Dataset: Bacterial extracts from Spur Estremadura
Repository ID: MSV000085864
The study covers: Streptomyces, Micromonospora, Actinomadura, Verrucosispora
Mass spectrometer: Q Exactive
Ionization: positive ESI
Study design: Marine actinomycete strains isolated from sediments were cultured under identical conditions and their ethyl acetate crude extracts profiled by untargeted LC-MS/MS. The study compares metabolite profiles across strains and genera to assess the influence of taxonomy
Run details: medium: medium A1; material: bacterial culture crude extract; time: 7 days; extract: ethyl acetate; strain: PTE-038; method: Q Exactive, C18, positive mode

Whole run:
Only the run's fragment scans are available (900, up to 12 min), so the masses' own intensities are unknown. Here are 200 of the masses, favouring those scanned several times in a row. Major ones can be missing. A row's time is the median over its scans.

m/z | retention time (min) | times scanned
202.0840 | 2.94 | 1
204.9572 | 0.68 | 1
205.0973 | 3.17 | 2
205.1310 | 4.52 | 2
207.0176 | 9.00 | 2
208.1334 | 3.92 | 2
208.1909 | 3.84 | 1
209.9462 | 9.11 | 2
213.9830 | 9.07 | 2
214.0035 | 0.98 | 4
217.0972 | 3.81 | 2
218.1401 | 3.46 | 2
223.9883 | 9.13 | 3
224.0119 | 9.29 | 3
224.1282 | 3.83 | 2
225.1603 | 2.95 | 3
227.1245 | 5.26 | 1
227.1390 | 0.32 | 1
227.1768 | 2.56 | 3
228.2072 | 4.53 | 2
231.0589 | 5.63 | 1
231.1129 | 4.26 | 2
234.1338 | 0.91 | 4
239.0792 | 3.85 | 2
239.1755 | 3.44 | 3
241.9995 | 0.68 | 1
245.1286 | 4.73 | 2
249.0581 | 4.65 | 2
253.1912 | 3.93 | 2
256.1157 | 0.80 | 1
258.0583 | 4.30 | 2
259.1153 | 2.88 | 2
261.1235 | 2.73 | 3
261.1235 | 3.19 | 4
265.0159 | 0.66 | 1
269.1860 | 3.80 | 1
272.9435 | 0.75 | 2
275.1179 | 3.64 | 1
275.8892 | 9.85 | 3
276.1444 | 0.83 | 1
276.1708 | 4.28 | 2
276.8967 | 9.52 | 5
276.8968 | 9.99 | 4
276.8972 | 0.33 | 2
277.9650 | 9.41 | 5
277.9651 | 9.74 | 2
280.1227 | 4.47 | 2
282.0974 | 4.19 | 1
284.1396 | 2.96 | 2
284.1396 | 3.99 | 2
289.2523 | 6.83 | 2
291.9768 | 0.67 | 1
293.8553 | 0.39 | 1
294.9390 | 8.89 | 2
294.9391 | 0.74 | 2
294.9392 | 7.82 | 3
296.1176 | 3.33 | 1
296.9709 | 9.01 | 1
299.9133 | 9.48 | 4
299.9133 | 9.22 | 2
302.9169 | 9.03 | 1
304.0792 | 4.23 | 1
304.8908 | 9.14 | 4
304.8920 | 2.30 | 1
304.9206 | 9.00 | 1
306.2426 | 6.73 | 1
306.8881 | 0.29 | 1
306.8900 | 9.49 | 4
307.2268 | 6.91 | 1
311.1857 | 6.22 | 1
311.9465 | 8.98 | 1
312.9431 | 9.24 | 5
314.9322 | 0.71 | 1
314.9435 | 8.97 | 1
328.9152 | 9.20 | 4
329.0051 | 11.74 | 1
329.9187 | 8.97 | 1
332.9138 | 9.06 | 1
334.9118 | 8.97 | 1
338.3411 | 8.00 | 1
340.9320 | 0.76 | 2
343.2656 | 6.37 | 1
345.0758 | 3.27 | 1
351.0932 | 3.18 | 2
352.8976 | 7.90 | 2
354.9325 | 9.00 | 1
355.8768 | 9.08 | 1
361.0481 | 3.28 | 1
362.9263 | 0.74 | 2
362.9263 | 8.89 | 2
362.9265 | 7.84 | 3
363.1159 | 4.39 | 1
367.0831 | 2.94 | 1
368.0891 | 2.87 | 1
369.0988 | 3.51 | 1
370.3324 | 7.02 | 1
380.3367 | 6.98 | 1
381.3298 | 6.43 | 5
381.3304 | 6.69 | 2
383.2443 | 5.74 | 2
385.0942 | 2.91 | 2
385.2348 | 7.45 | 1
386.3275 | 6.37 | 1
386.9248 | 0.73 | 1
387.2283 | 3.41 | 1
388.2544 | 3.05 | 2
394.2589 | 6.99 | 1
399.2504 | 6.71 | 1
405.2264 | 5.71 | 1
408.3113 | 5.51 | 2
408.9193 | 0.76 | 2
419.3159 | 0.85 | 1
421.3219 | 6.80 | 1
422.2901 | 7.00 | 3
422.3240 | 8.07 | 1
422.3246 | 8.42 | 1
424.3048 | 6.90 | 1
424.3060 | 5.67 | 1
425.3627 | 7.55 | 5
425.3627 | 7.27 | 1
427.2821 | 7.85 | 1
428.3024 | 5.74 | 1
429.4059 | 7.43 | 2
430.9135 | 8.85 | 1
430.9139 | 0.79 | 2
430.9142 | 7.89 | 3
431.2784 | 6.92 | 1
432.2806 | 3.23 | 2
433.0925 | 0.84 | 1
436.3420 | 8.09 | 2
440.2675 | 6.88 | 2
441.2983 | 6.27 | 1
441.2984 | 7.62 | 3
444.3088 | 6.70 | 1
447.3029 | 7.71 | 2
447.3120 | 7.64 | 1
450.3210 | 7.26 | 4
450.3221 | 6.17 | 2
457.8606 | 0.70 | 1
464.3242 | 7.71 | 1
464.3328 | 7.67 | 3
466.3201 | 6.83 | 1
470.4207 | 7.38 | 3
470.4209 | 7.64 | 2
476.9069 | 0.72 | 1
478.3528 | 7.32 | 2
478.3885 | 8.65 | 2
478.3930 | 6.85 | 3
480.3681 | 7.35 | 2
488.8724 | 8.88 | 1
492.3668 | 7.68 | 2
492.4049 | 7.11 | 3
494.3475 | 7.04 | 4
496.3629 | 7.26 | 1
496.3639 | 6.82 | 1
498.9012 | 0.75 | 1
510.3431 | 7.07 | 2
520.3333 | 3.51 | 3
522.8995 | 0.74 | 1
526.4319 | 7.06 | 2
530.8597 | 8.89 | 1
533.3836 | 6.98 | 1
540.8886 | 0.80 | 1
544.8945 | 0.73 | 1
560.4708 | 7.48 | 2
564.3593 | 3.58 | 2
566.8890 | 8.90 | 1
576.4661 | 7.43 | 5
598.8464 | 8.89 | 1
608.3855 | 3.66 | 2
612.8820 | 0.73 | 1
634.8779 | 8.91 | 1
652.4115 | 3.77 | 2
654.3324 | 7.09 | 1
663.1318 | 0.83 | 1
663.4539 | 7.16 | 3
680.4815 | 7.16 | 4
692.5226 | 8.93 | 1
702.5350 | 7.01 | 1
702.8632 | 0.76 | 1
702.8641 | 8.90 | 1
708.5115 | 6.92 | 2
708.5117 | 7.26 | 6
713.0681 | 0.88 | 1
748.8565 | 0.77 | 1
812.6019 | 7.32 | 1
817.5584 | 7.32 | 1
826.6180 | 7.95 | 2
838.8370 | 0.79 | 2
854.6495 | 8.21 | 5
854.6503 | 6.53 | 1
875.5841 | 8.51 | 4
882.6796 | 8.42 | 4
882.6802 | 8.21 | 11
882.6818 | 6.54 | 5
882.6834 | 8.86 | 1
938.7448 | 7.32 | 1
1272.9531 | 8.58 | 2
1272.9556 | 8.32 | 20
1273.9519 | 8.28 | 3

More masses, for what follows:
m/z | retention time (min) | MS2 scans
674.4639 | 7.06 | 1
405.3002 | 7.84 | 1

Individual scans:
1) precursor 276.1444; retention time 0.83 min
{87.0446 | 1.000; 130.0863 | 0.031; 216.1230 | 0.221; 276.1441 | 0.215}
[M+H]+ of C12H21NO6, probably 2-[bis(2-acetyloxyethyl)amino]ethyl acetate, CC(=O)OCCN(CCOC(C)=O)CCOC(C)=O.
Peak assignments:
  87.0446 C4H7O2+
  216.1230 C10H18NO4+ (loss of C2H4O2)
  276.1441 C12H22NO6+ (precursor)
Structure candidates for C12H21NO6 [M+H]+, most likely first:
  2-[bis(2-acetyloxyethyl)amino]ethyl acetate, CC(=O)OCCN(CCOC(C)=O)CCOC(C)=O: 0.76
  something else: 0.24

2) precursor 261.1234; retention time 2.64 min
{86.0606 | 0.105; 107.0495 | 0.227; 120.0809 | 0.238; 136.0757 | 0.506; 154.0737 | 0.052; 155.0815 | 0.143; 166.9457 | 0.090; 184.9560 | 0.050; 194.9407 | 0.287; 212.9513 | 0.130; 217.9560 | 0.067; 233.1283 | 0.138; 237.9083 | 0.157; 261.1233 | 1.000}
Tentatively cyclo(tyrosyl-prolyl), O=C1NC(Cc2ccc(O)cc2)C(=O)N2CCCC12 or a related isomer (C14H16N2O3, [M+H]+). Class: Carboxylic acids and derivatives.
Peak assignments:
  86.0606 C4H8NO+
  107.0495 C7H7O+
  120.0809 C8H10N+
  136.0757 C8H10NO+
  154.0737 C7H10N2O2+•
  155.0815 C7H11N2O2+
  233.1283 C13H17N2O2+ (loss of CO)
  261.1233 C14H17N2O3+ (precursor)

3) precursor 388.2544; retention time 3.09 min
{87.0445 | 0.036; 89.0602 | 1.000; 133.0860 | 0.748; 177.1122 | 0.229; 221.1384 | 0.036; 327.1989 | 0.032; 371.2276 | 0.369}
C16H34O9, seen as [M+NH4]+; assigned to Octaethylene glycol, OCCOCCOCCOCCOCCOCCOCCOCCO. Class: Organooxygen compounds.
Peak assignments:
  89.0602 C4H9O2+
  133.0860 C6H13O3+
  177.1122 C8H17O4+
  371.2276 C16H35O9+ (loss of NH3)
Structure candidates for C16H34O9 [M+NH4]+, most likely first:
  Octaethylene glycol, OCCOCCOCCOCCOCCOCCOCCOCCO: 0.92
  something else: 0.08

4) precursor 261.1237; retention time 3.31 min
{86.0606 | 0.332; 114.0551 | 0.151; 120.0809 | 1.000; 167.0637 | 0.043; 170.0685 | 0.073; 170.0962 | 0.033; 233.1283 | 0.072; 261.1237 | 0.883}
Level 3: C14H16N2O3 | [M+H]+ | cyclo(Phe-4-Hyp) or isomer | O=C1NC(Cc2ccccc2)C(=O)N2CC(O)CC12 Alternative with the same formula: cyclo(-L-Phe-D-6-Hyp) (O=C1C(Cc2ccccc2)NC(=O)C2(O)CCCN12).
Peak assignments:
  114.0551 C5H8NO2+
  120.0809 C8H10N+
  233.1283 C13H17N2O2+ (loss of CO)
  261.1237 C14H17N2O3+ (precursor)

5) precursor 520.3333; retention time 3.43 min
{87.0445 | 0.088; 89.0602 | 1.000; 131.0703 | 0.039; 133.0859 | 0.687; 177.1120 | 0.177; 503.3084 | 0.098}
C22H46O12, seen as [M+NH4]+. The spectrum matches undecaethylene glycol, OCCOCCOCCOCCOCCOCCOCCOCCOCCOCCOCCO (MSI level 2).
Peak assignments:
  87.0445 C4H7O2+
  89.0602 C4H9O2+
  131.0703 C6H11O3+
  133.0859 C6H13O3+
  177.1120 C8H17O4+
  503.3084 C22H47O12+ (loss of NH3)

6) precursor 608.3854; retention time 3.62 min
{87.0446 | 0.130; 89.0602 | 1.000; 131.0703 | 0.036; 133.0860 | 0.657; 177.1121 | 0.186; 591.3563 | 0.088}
[M+NH4]+ of C26H54O14. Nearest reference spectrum HO-PEG13-OH, OCCOCCOCCOCCOCCOCCOCCOCCOCCOCCOCCOCCOCCO; the fit is partial, so an isomer is as likely.
Peak assignments:
  87.0446 C4H7O2+
  89.0602 C4H9O2+
  133.0860 C6H13O3+
  177.1121 C8H17O4+

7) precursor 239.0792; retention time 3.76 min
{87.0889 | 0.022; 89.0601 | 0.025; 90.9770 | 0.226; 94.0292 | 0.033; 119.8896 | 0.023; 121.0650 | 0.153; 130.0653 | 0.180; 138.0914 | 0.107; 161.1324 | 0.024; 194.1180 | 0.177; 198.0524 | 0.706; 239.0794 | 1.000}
Tentatively N-Acetyl-beta-oxotryptamine, CC(=O)NCC(=O)c1c[nH]c2ccccc12 (C12H12N2O2, [M+Na]+). This ion alone may not settle the call.
Peak assignments:
  94.0292 C5H4NO+
  121.0650 C8H9O+
  130.0653 C9H8N+
  198.0524 C10H9NNaO2+ (loss of C2H3N)
  239.0794 C12H12N2NaO2+ (precursor)

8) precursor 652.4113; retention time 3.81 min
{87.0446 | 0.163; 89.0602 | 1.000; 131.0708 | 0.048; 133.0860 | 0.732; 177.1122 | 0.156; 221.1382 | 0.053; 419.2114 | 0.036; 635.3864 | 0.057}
Formula C28H58O15, ion [M+NH4]+. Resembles HO-PEG14-OH (C(COCCOCCOCCOCCOCCO)OCCOCCOCCOCCOCCOCCOCCOCCO) but not peak for peak; possibly an isomer.
Peak assignments:
  87.0446 C4H7O2+
  89.0602 C4H9O2+
  131.0708 C6H11O3+
  133.0860 C6H13O3+
  177.1122 C8H17O4+
  221.1382 C10H21O5+
  635.3864 C28H59O15+ (loss of NH3)

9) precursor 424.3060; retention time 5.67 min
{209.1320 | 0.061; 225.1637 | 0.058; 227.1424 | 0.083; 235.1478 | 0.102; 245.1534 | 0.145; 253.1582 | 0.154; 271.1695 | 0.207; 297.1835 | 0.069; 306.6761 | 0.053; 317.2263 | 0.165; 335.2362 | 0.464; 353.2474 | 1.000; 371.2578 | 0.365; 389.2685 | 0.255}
Tentatively 7-Ketodeoxycholic acid, CC(CCC(=O)O)C1CCC2C3C(=O)CC4CC(O)CCC4(C)C3CC(O)C12C (C24H38O5, [M+NH4]+).
Peak assignments:
  209.1320 C16H17+
  225.1637 C17H21+
  227.1424 C16H19O+
  335.2362 C24H31O+
  353.2474 C24H33O2+
  371.2578 C24H35O3+ (loss of 2 H2O + NH3)
  389.2685 C24H37O4+ (loss of H2O + NH3)
Structure candidates for C24H38O5 [M+NH4]+, most likely first:
  7-Ketodeoxycholic acid, CC(CCC(=O)O)C1CCC2C3C(=O)CC4CC(O)CCC4(C)C3CC(O)C12C: 0.65
  something else: 0.35

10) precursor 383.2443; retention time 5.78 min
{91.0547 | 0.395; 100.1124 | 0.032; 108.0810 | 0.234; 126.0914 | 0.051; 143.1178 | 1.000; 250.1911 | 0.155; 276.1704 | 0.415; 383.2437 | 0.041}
[M+H]+ of C22H30N4O2, probably 1-benzyl-3-[6-(benzylcarbamoylamino)hexyl]urea, O=C(NCCCCCCNC(=O)NCc1ccccc1)NCc1ccccc1.
Peak assignments:
  91.0547 C7H7+ benzyl/tropylium
  108.0810 C7H10N+
  126.0914 C7H12NO+
  143.1178 C7H15N2O+
  250.1911 C14H24N3O+
  276.1704 C15H22N3O2+
  383.2437 C22H31N4O2+ (precursor)
Structure candidates for C22H30N4O2 [M+H]+, most likely first:
  1-benzyl-3-[6-(benzylcarbamoylamino)hexyl]urea, O=C(NCCCCCCNC(=O)NCc1ccccc1)NCc1ccccc1: 0.74
  something else: 0.26

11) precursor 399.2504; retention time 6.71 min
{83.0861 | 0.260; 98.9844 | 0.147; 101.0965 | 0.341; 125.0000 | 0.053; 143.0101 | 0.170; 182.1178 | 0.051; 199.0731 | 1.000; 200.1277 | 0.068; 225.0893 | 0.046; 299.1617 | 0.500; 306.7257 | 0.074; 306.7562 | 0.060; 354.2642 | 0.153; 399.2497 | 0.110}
C18H39O7P, [M+H]+: Tri(butoxyethyl)phosphate or an isomer (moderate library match). CCCCOCCOP(=O)(OCCOCCCC)OCCOCCCC.
Peak assignments:
  83.0861 C6H11+
  98.9844 H4O4P+
  101.0965 C6H13O+
  125.0000 C2H6O4P+
  143.0101 C2H8O5P+
  199.0731 C6H16O5P+
  225.0893 C8H18O5P+
  299.1617 C12H28O6P+
  399.2497 C18H40O7P+ (precursor)

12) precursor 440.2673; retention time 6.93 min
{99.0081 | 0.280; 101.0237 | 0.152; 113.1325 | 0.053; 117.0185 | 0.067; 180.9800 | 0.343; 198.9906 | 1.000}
Likely Docusate, CCCCC(CC)COC(=O)CC(C(=O)OCC(CC)CCCC)S(=O)(=O)O or a close isomer (C20H38O7S, [M+NH4]+).
Peak assignments:
  99.0081 C4H3O3+
  101.0237 C4H5O3+
  113.1325 C8H17+
  117.0185 C4H5O4+
  180.9800 C4H5O6S+
  198.9906 C4H7O7S+
Structure candidates for C20H38O7S [M+NH4]+, most likely first:
  Docusate, CCCCC(CC)COC(=O)CC(C(=O)OCC(CC)CCCC)S(=O)(=O)O: 0.33
  1,4-di(octan-3-yloxy)-1,4-dioxobutane-2-sulfonic acid, CCCCCC(CC)OC(=O)CC(C(=O)OC(CC)CCCCC)S(=O)(=O)O: 0.04
  1,4-dioctoxy-1,4-dioxobutane-2-sulfonic acid, CCCCCCCCOC(=O)CC(C(=O)OCCCCCCCC)S(=O)(=O)O: 0.03
  something else: 0.60

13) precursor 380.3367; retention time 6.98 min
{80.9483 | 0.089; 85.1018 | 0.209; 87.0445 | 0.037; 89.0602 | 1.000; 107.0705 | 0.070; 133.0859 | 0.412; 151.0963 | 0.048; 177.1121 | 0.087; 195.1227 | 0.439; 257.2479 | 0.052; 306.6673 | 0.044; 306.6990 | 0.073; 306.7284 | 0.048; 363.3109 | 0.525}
Likely 3,6,9,12-Tetraoxatetracosan-1-ol, CCCCCCCCCCCCOCCOCCOCCOCCO or a close isomer (C20H42O5, [M+NH4]+).
Peak assignments:
  85.1018 C6H13+
  107.0705 C4H11O3+
  151.0963 C6H15O4+
  195.1227 C8H19O5+
  363.3109 C20H43O5+ (loss of NH3)

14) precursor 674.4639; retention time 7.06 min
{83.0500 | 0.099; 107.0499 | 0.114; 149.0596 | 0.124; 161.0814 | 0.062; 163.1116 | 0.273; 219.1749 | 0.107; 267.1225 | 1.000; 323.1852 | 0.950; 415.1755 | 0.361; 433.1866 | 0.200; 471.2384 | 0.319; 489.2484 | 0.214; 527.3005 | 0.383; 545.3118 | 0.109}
[M+NH4]+ of C39H60O8, probably CC(C)(C)c1cc(CCC(=O)OCC(CO)(CO)COC(=O)CCc2cc(C(C)(C)C)c(O)c(C(C)(C)C)c2)cc(C(C)(C)C)c1O.
Peak assignments:
  83.0500 C5H7O+
  107.0499 C7H7O+ hydroxybenzyl
  149.0596 C9H9O2+
  161.0814 C7H13O4+
  163.1116 C11H15O+
  219.1749 C15H23O+
  267.1225 C14H19O5+
  323.1852 C18H27O5+
  433.1866 C23H29O8+
  489.2484 C27H37O8+
  545.3118 C31H45O8+
Structure candidates for C39H60O8 [M+NH4]+, most likely first:
  CC(C)(C)c1cc(CCC(=O)OCC(CO)(CO)COC(=O)CCc2cc(C(C)(C)C)c(O)c(C(C)(C)C)c2)cc(C(C)(C)C)c1O: 0.77
  something else: 0.23

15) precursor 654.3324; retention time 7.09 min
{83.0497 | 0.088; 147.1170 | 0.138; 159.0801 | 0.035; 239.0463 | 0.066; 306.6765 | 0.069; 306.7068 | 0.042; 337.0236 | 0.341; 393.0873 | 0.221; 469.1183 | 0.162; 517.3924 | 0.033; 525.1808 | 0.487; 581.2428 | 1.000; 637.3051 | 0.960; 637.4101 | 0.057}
Tentatively CC(C)(C)c1ccc(OP2(=O)OCC3(CO2)COP(=O)(Oc2ccc(C(C)(C)C)cc2C(C)(C)C)OC3)c(C(C)(C)C)c1 (C33H50O8P2, [M+NH4]+). Class: Organic phosphoric acids and derivatives.
Peak assignments:
  83.0497 C5H7O+
  147.1170 C11H15+
  239.0463 C11H12O4P+
  337.0236 C11H15O8P2+
  393.0873 C15H23O8P2+
  469.1183 C21H27O8P2+
  525.1808 C25H35O8P2+
  581.2428 C29H43O8P2+ (loss of C4H11N)
  637.3051 C33H51O8P2+ (loss of NH3)
Structure candidates for C33H50O8P2 [M+NH4]+, most likely first:
  CC(C)(C)c1ccc(OP2(=O)OCC3(CO2)COP(=O)(Oc2ccc(C(C)(C)C)cc2C(C)(C)C)OC3)c(C(C)(C)C)c1: 0.66
  something else: 0.34

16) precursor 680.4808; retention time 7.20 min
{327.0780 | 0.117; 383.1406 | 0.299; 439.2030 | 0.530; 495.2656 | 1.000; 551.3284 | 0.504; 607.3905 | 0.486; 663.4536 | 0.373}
[M+NH4]+ of C42H63O4P, probably Tris(2,4-di-tert-butylphenyl)phosphate, CC(C)(C)c1ccc(OP(=O)(Oc2ccc(C(C)(C)C)cc2C(C)(C)C)Oc2ccc(C(C)(C)C)cc2C(C)(C)C)c(C(C)(C)C)c1. Class: Organic phosphoric acids and derivatives.
Peak assignments:
  327.0780 C18H16O4P+
  383.1406 C22H24O4P+
  439.2030 C26H32O4P+
  495.2656 C30H40O4P+
  551.3284 C34H48O4P+
  607.3905 C38H56O4P+ (loss of C4H11N)
  663.4536 C42H64O4P+ (loss of NH3)
Structure candidates for C42H63O4P [M+NH4]+, most likely first:
  Tris(2,4-di-tert-butylphenyl)phosphate, CC(C)(C)c1ccc(OP(=O)(Oc2ccc(C(C)(C)C)cc2C(C)(C)C)Oc2ccc(C(C)(C)C)cc2C(C)(C)C)c(C(C)(C)C)c1: 0.76
  something else: 0.24

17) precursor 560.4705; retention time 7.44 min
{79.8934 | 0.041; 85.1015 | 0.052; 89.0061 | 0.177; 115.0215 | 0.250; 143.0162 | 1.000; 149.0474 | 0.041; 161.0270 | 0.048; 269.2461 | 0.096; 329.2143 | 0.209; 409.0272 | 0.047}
Tentatively dodecyl 3-(3-oxo-3-tetradecoxypropyl)sulfanylpropanoate, CCCCCCCCCCCCCCOC(=O)CCSCCC(=O)OCCCCCCCCCCCC or a related isomer (C32H62O4S, [M+NH4]+).
Peak assignments:
  85.1015 C6H13+
  89.0061 C3H5OS+
  115.0215 C5H7OS+
  143.0162 C6H7O2S+
  161.0270 C6H9O3S+

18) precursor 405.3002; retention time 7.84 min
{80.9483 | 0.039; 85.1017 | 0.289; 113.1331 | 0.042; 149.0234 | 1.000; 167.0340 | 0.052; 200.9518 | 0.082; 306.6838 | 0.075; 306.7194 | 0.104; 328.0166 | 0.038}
Tentatively 2-O-(6-methylheptyl) 1-O-nonyl benzene-1,2-dicarboxylate, CCCCCCCCCOC(=O)c1ccccc1C(=O)OCCCCCC(C)C or a related isomer (C25H40O4, [M+H]+).
Peak assignments:
  85.1017 C6H13+
  113.1331 C8H17+
  149.0234 C8H5O3+
  167.0340 C8H7O4+

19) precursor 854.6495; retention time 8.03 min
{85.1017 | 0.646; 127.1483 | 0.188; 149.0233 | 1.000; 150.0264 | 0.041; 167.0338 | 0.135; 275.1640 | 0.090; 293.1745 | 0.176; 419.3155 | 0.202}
Tentatively Diisononyl phthalate, CC(C)CCCCCCOC(=O)c1ccccc1C(=O)OCCCCCCC(C)C or a related isomer (C26H42O4, [2M+NH4]+). This ion alone may not settle the call.
Peak assignments:
  85.1017 C6H13+
  127.1483 C9H19+
  149.0233 C8H5O3+
  167.0338 C8H7O4+
  275.1640 C17H23O3+
  293.1745 C17H25O4+
  419.3155 C26H43O4+

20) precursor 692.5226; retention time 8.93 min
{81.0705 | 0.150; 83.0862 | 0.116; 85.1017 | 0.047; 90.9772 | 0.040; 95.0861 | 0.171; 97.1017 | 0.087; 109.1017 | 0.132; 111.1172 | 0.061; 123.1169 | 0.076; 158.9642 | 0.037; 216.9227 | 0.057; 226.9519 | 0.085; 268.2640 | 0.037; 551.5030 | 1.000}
Lipid: PE 32:0 (C37H74NO8P, [M+H]+).
Peak assignments:
  81.0705 C6H9+
  83.0862 C6H11+
  85.1017 C6H13+
  95.0861 C7H11+
  97.1017 C7H13+
  109.1017 C8H13+
  111.1172 C8H15+
  123.1169 C9H15+
  551.5030 C35H67O4+

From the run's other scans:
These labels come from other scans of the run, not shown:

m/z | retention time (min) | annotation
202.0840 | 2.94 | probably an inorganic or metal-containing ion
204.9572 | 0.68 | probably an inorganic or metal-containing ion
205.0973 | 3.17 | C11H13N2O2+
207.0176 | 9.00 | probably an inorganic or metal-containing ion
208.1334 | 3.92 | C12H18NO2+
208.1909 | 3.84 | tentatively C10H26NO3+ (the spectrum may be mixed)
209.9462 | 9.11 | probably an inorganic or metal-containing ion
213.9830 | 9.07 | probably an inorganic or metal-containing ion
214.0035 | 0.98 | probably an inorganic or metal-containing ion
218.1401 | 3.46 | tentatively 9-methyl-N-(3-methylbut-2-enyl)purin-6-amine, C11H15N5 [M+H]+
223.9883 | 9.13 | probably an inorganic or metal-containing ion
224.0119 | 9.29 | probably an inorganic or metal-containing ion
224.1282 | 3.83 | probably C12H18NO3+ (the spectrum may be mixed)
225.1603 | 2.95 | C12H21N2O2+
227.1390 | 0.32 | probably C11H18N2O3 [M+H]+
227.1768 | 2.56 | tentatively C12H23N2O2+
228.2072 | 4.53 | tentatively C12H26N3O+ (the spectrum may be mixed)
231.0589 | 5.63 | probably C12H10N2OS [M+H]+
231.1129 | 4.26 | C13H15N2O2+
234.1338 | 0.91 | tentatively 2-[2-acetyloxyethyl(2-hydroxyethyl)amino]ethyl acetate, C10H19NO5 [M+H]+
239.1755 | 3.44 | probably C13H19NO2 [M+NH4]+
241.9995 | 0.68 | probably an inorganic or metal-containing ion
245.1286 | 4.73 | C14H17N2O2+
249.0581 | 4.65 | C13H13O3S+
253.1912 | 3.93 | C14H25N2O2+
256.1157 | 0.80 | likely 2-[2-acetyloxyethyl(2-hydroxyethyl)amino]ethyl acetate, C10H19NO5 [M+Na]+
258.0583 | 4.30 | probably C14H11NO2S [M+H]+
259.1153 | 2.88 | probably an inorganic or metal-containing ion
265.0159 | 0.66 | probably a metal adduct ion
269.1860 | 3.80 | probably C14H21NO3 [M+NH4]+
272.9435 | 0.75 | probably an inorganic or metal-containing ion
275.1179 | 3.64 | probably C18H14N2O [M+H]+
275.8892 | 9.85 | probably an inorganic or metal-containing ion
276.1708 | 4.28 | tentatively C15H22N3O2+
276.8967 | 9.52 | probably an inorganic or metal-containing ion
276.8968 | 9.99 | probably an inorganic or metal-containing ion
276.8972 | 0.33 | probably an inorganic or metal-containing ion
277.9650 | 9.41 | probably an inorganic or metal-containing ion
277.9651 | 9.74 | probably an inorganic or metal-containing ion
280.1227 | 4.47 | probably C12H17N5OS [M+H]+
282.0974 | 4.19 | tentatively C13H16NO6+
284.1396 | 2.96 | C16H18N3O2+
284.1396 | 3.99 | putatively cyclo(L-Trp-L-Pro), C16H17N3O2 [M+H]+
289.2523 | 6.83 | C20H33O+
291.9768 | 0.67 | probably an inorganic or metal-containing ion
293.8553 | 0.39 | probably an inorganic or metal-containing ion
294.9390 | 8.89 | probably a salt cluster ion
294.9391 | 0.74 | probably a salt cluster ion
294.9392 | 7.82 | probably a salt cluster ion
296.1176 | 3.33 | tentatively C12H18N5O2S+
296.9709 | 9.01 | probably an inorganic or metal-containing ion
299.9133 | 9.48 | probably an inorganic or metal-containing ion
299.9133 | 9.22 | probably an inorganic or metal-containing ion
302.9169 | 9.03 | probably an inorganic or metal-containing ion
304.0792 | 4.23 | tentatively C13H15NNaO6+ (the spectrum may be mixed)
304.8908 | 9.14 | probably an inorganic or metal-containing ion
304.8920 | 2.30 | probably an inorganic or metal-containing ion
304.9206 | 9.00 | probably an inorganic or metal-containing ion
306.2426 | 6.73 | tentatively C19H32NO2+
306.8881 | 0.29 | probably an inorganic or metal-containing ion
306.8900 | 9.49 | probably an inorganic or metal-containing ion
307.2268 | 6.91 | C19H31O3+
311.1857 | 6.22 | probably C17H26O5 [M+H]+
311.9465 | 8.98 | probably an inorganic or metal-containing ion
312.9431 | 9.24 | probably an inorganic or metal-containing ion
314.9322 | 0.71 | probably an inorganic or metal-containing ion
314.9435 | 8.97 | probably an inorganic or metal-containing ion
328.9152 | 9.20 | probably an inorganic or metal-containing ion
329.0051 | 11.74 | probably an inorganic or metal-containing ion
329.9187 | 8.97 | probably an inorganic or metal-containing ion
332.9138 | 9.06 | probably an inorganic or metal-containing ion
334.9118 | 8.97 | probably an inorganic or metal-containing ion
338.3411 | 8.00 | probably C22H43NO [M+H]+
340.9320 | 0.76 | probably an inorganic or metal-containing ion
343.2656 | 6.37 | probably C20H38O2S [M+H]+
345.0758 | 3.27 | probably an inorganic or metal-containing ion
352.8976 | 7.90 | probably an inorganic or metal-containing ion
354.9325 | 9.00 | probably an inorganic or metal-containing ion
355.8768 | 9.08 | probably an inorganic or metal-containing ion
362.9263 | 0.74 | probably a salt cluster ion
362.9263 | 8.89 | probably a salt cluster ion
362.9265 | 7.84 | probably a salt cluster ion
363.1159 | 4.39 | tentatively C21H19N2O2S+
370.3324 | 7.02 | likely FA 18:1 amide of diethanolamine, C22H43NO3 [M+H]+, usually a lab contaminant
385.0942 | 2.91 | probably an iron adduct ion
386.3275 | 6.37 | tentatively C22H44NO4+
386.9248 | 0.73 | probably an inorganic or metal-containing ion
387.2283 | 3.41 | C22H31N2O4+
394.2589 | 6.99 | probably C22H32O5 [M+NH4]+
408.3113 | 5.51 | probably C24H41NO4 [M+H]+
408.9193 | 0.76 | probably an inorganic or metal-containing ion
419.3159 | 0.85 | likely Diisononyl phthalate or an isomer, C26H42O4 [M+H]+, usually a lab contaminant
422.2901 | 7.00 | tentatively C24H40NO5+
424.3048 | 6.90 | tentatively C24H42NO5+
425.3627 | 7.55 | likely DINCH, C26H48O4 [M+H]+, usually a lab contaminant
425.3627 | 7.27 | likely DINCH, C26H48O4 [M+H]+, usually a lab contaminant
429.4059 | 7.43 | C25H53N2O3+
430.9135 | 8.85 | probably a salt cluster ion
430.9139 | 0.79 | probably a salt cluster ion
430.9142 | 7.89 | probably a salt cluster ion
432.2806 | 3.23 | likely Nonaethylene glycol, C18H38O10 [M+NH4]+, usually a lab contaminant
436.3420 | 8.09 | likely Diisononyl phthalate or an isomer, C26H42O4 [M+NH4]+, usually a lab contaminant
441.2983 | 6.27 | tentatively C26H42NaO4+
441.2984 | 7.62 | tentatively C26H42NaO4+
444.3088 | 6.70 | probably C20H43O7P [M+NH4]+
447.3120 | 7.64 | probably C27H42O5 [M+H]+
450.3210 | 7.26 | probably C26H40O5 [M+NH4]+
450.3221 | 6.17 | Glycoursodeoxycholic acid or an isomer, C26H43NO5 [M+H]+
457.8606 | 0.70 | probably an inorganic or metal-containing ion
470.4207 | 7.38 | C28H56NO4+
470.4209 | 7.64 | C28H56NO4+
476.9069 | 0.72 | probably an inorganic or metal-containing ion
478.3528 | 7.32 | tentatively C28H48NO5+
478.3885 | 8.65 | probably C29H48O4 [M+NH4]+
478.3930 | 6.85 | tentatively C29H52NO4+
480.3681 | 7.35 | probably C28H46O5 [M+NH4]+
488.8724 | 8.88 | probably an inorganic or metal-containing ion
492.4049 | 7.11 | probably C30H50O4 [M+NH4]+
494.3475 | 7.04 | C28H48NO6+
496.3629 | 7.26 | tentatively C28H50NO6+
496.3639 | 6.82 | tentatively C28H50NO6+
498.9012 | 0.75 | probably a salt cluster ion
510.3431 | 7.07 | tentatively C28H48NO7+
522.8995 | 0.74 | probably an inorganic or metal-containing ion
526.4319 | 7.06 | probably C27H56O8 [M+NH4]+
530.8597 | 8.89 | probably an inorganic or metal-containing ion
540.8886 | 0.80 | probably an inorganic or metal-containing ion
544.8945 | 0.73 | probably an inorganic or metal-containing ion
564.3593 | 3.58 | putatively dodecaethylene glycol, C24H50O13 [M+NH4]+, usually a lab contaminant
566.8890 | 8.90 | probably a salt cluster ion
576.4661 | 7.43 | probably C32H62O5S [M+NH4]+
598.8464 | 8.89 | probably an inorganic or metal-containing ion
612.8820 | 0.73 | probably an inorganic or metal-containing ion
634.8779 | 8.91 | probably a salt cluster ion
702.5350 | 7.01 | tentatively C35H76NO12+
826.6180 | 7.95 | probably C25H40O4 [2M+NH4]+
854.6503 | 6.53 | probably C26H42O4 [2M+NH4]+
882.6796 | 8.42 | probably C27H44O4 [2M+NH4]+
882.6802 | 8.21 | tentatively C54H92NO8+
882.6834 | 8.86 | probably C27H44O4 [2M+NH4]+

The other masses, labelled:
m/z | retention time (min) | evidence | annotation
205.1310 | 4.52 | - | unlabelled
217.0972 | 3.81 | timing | probably [M+H]+ of the molecule that gives 239.0792 (tentatively N-Acetyl-beta-oxotryptamine)
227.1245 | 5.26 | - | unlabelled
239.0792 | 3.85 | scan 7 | tentatively N-Acetyl-beta-oxotryptamine, C12H12N2O2 [M+Na]+
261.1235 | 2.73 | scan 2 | tentatively cyclo(tyrosyl-prolyl) or an isomer, C14H16N2O3 [M+H]+
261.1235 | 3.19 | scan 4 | tentatively cyclo(Phe-4-Hyp) or an isomer, C14H16N2O3 [M+H]+
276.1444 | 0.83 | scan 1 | likely 2-[bis(2-acetyloxyethyl)amino]ethyl acetate, C12H21NO6 [M+H]+, usually a lab contaminant
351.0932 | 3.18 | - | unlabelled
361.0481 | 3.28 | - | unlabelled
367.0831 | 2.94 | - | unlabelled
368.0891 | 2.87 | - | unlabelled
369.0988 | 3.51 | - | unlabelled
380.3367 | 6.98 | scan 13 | likely 3,6,9,12-Tetraoxatetracosan-1-ol or an isomer, C20H42O5 [M+NH4]+, usually a lab contaminant
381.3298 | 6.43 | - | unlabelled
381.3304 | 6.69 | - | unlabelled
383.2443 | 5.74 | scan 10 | likely 1-benzyl-3-[6-(benzylcarbamoylamino)hexyl]urea, C22H30N4O2 [M+H]+, usually a lab contaminant
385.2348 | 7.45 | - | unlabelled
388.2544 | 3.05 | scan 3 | Octaethylene glycol, C16H34O9 [M+NH4]+, usually a lab contaminant
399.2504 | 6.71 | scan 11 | tentatively Tri(butoxyethyl)phosphate or an isomer, C18H39O7P [M+H]+, usually a lab contaminant
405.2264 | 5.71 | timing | probably [M+Na]+ of the molecule that gives 383.2443 (C22H30N4O2), usually a lab contaminant
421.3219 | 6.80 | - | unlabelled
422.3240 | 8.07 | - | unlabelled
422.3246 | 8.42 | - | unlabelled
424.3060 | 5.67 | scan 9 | tentatively 7-Ketodeoxycholic acid, C24H38O5 [M+NH4]+
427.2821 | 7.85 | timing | probably [M+Na]+ of the molecule that gives 405.3002 (C25H40O4), usually a lab contaminant
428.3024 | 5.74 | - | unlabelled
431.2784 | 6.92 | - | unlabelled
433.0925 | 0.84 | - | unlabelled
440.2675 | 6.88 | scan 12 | likely Docusate or an isomer, C20H38O7S [M+NH4]+, usually a lab contaminant
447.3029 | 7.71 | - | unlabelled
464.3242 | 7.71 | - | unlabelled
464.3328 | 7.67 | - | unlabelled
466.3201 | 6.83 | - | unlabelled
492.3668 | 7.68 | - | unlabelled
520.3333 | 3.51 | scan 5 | putatively undecaethylene glycol, C22H46O12 [M+NH4]+, usually a lab contaminant
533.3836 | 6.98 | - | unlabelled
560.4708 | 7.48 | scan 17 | tentatively dodecyl 3-(3-oxo-3-tetradecoxypropyl)sulfanylpropanoate or an isomer, C32H62O4S [M+NH4]+, usually a lab contaminant
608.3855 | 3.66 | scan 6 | tentatively HO-PEG13-OH or an isomer, C26H54O14 [M+NH4]+, usually a lab contaminant
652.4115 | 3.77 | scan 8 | tentatively HO-PEG14-OH or an isomer, C28H58O15 [M+NH4]+, usually a lab contaminant
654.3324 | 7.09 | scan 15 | tentatively CC(C)(C)c1ccc(OP2(=O)OCC3(CO2)COP(=O)(Oc2ccc(C(C)(C)C)cc2C(C)(C)C)OC3)c(C(C)(C)C)c1, C33H50O8P2 [M+NH4]+, usually a lab contaminant
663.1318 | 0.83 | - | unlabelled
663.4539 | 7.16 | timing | probably [M+H]+ of the molecule that gives 680.4815 (likely Tris(2,4-di-tert-butylphenyl)phosphate), usually a lab contaminant
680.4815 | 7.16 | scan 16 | likely Tris(2,4-di-tert-butylphenyl)phosphate, C42H63O4P [M+NH4]+, usually a lab contaminant
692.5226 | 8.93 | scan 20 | PE 32:0, C37H74NO8P [M+H]+
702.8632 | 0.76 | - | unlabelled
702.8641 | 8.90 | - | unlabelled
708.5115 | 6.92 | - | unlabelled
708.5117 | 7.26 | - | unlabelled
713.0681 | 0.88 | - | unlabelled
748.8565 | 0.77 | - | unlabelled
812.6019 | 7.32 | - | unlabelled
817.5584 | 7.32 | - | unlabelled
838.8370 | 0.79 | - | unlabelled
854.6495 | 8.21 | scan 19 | tentatively Diisononyl phthalate or an isomer, C26H42O4 [2M+NH4]+, usually a lab contaminant
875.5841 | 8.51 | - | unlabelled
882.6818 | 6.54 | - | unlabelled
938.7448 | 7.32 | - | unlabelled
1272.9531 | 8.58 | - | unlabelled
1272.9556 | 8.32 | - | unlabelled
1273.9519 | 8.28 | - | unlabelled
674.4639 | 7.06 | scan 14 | likely CC(C)(C)c1cc(CCC(=O)OCC(CO)(CO)COC(=O)CCc2cc(C(C)(C)C)c(O)c(C(C)(C)C)c2)cc(C(C)(C)C)c1O, C39H60O8 [M+NH4]+, usually a lab contaminant
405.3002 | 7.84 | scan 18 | tentatively 2-O-(6-methylheptyl) 1-O-nonyl benzene-1,2-dicarboxylate or an isomer, C25H40O4 [M+H]+, usually a lab contaminant

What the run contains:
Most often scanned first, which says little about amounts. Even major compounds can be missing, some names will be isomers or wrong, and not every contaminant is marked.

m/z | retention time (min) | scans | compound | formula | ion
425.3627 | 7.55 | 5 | likely DINCH, usually a lab contaminant | C26H48O4 | [M+H]+
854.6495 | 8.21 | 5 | tentatively Diisononyl phthalate or an isomer, usually a lab contaminant | C26H42O4 | [2M+NH4]+
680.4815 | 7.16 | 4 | likely Tris(2,4-di-tert-butylphenyl)phosphate, usually a lab contaminant | C42H63O4P | [M+NH4]+
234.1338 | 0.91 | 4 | tentatively 2-[2-acetyloxyethyl(2-hydroxyethyl)amino]ethyl acetate | C10H19NO5 | [M+H]+
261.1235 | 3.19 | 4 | tentatively cyclo(Phe-4-Hyp) or an isomer | C14H16N2O3 | [M+H]+
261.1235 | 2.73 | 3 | tentatively cyclo(tyrosyl-prolyl) or an isomer | C14H16N2O3 | [M+H]+
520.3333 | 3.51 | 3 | putatively undecaethylene glycol, usually a lab contaminant | C22H46O12 | [M+NH4]+
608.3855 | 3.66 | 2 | tentatively HO-PEG13-OH or an isomer, usually a lab contaminant | C26H54O14 | [M+NH4]+
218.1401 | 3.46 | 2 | tentatively 9-methyl-N-(3-methylbut-2-enyl)purin-6-amine | C11H15N5 | [M+H]+
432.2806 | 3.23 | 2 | likely Nonaethylene glycol, usually a lab contaminant | C18H38O10 | [M+NH4]+
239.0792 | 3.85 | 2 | tentatively N-Acetyl-beta-oxotryptamine | C12H12N2O2 | [M+Na]+
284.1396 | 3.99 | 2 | putatively cyclo(L-Trp-L-Pro) | C16H17N3O2 | [M+H]+
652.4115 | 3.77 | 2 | tentatively HO-PEG14-OH or an isomer, usually a lab contaminant | C28H58O15 | [M+NH4]+
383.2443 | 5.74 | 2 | likely 1-benzyl-3-[6-(benzylcarbamoylamino)hexyl]urea, usually a lab contaminant | C22H30N4O2 | [M+H]+
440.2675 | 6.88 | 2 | likely Docusate or an isomer, usually a lab contaminant | C20H38O7S | [M+NH4]+
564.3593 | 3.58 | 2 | putatively dodecaethylene glycol, usually a lab contaminant | C24H50O13 | [M+NH4]+
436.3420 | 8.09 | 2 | likely Diisononyl phthalate or an isomer, usually a lab contaminant | C26H42O4 | [M+NH4]+
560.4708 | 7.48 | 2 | tentatively dodecyl 3-(3-oxo-3-tetradecoxypropyl)sulfanylpropanoate or an isomer, usually a lab contaminant | C32H62O4S | [M+NH4]+
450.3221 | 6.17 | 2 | Glycoursodeoxycholic acid or an isomer | C26H43NO5 | [M+H]+
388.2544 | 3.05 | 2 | Octaethylene glycol, usually a lab contaminant | C16H34O9 | [M+NH4]+
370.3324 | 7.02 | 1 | likely FA 18:1 amide of diethanolamine, usually a lab contaminant | C22H43NO3 | [M+H]+
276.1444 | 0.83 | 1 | likely 2-[bis(2-acetyloxyethyl)amino]ethyl acetate, usually a lab contaminant | C12H21NO6 | [M+H]+
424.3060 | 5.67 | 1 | tentatively 7-Ketodeoxycholic acid | C24H38O5 | [M+NH4]+
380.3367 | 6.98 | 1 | likely 3,6,9,12-Tetraoxatetracosan-1-ol or an isomer, usually a lab contaminant | C20H42O5 | [M+NH4]+
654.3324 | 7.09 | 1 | tentatively CC(C)(C)c1ccc(OP2(=O)OCC3(CO2)COP(=O)(Oc2ccc(C(C)(C)C)cc2C(C)(C)C)OC3)c(C(C)(C)C)c1, usually a lab contaminant | C33H50O8P2 | [M+NH4]+
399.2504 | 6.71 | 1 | tentatively Tri(butoxyethyl)phosphate or an isomer, usually a lab contaminant | C18H39O7P | [M+H]+
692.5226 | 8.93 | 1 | PE 32:0 | C37H74NO8P | [M+H]+
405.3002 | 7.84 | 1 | tentatively 2-O-(6-methylheptyl) 1-O-nonyl benzene-1,2-dicarboxylate or an isomer, usually a lab contaminant | C25H40O4 | [M+H]+
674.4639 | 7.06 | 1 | likely CC(C)(C)c1cc(CCC(=O)OCC(CO)(CO)COC(=O)CCc2cc(C(C)(C)C)c(O)c(C(C)(C)C)c2)cc(C(C)(C)C)c1O, usually a lab contaminant | C39H60O8 | [M+NH4]+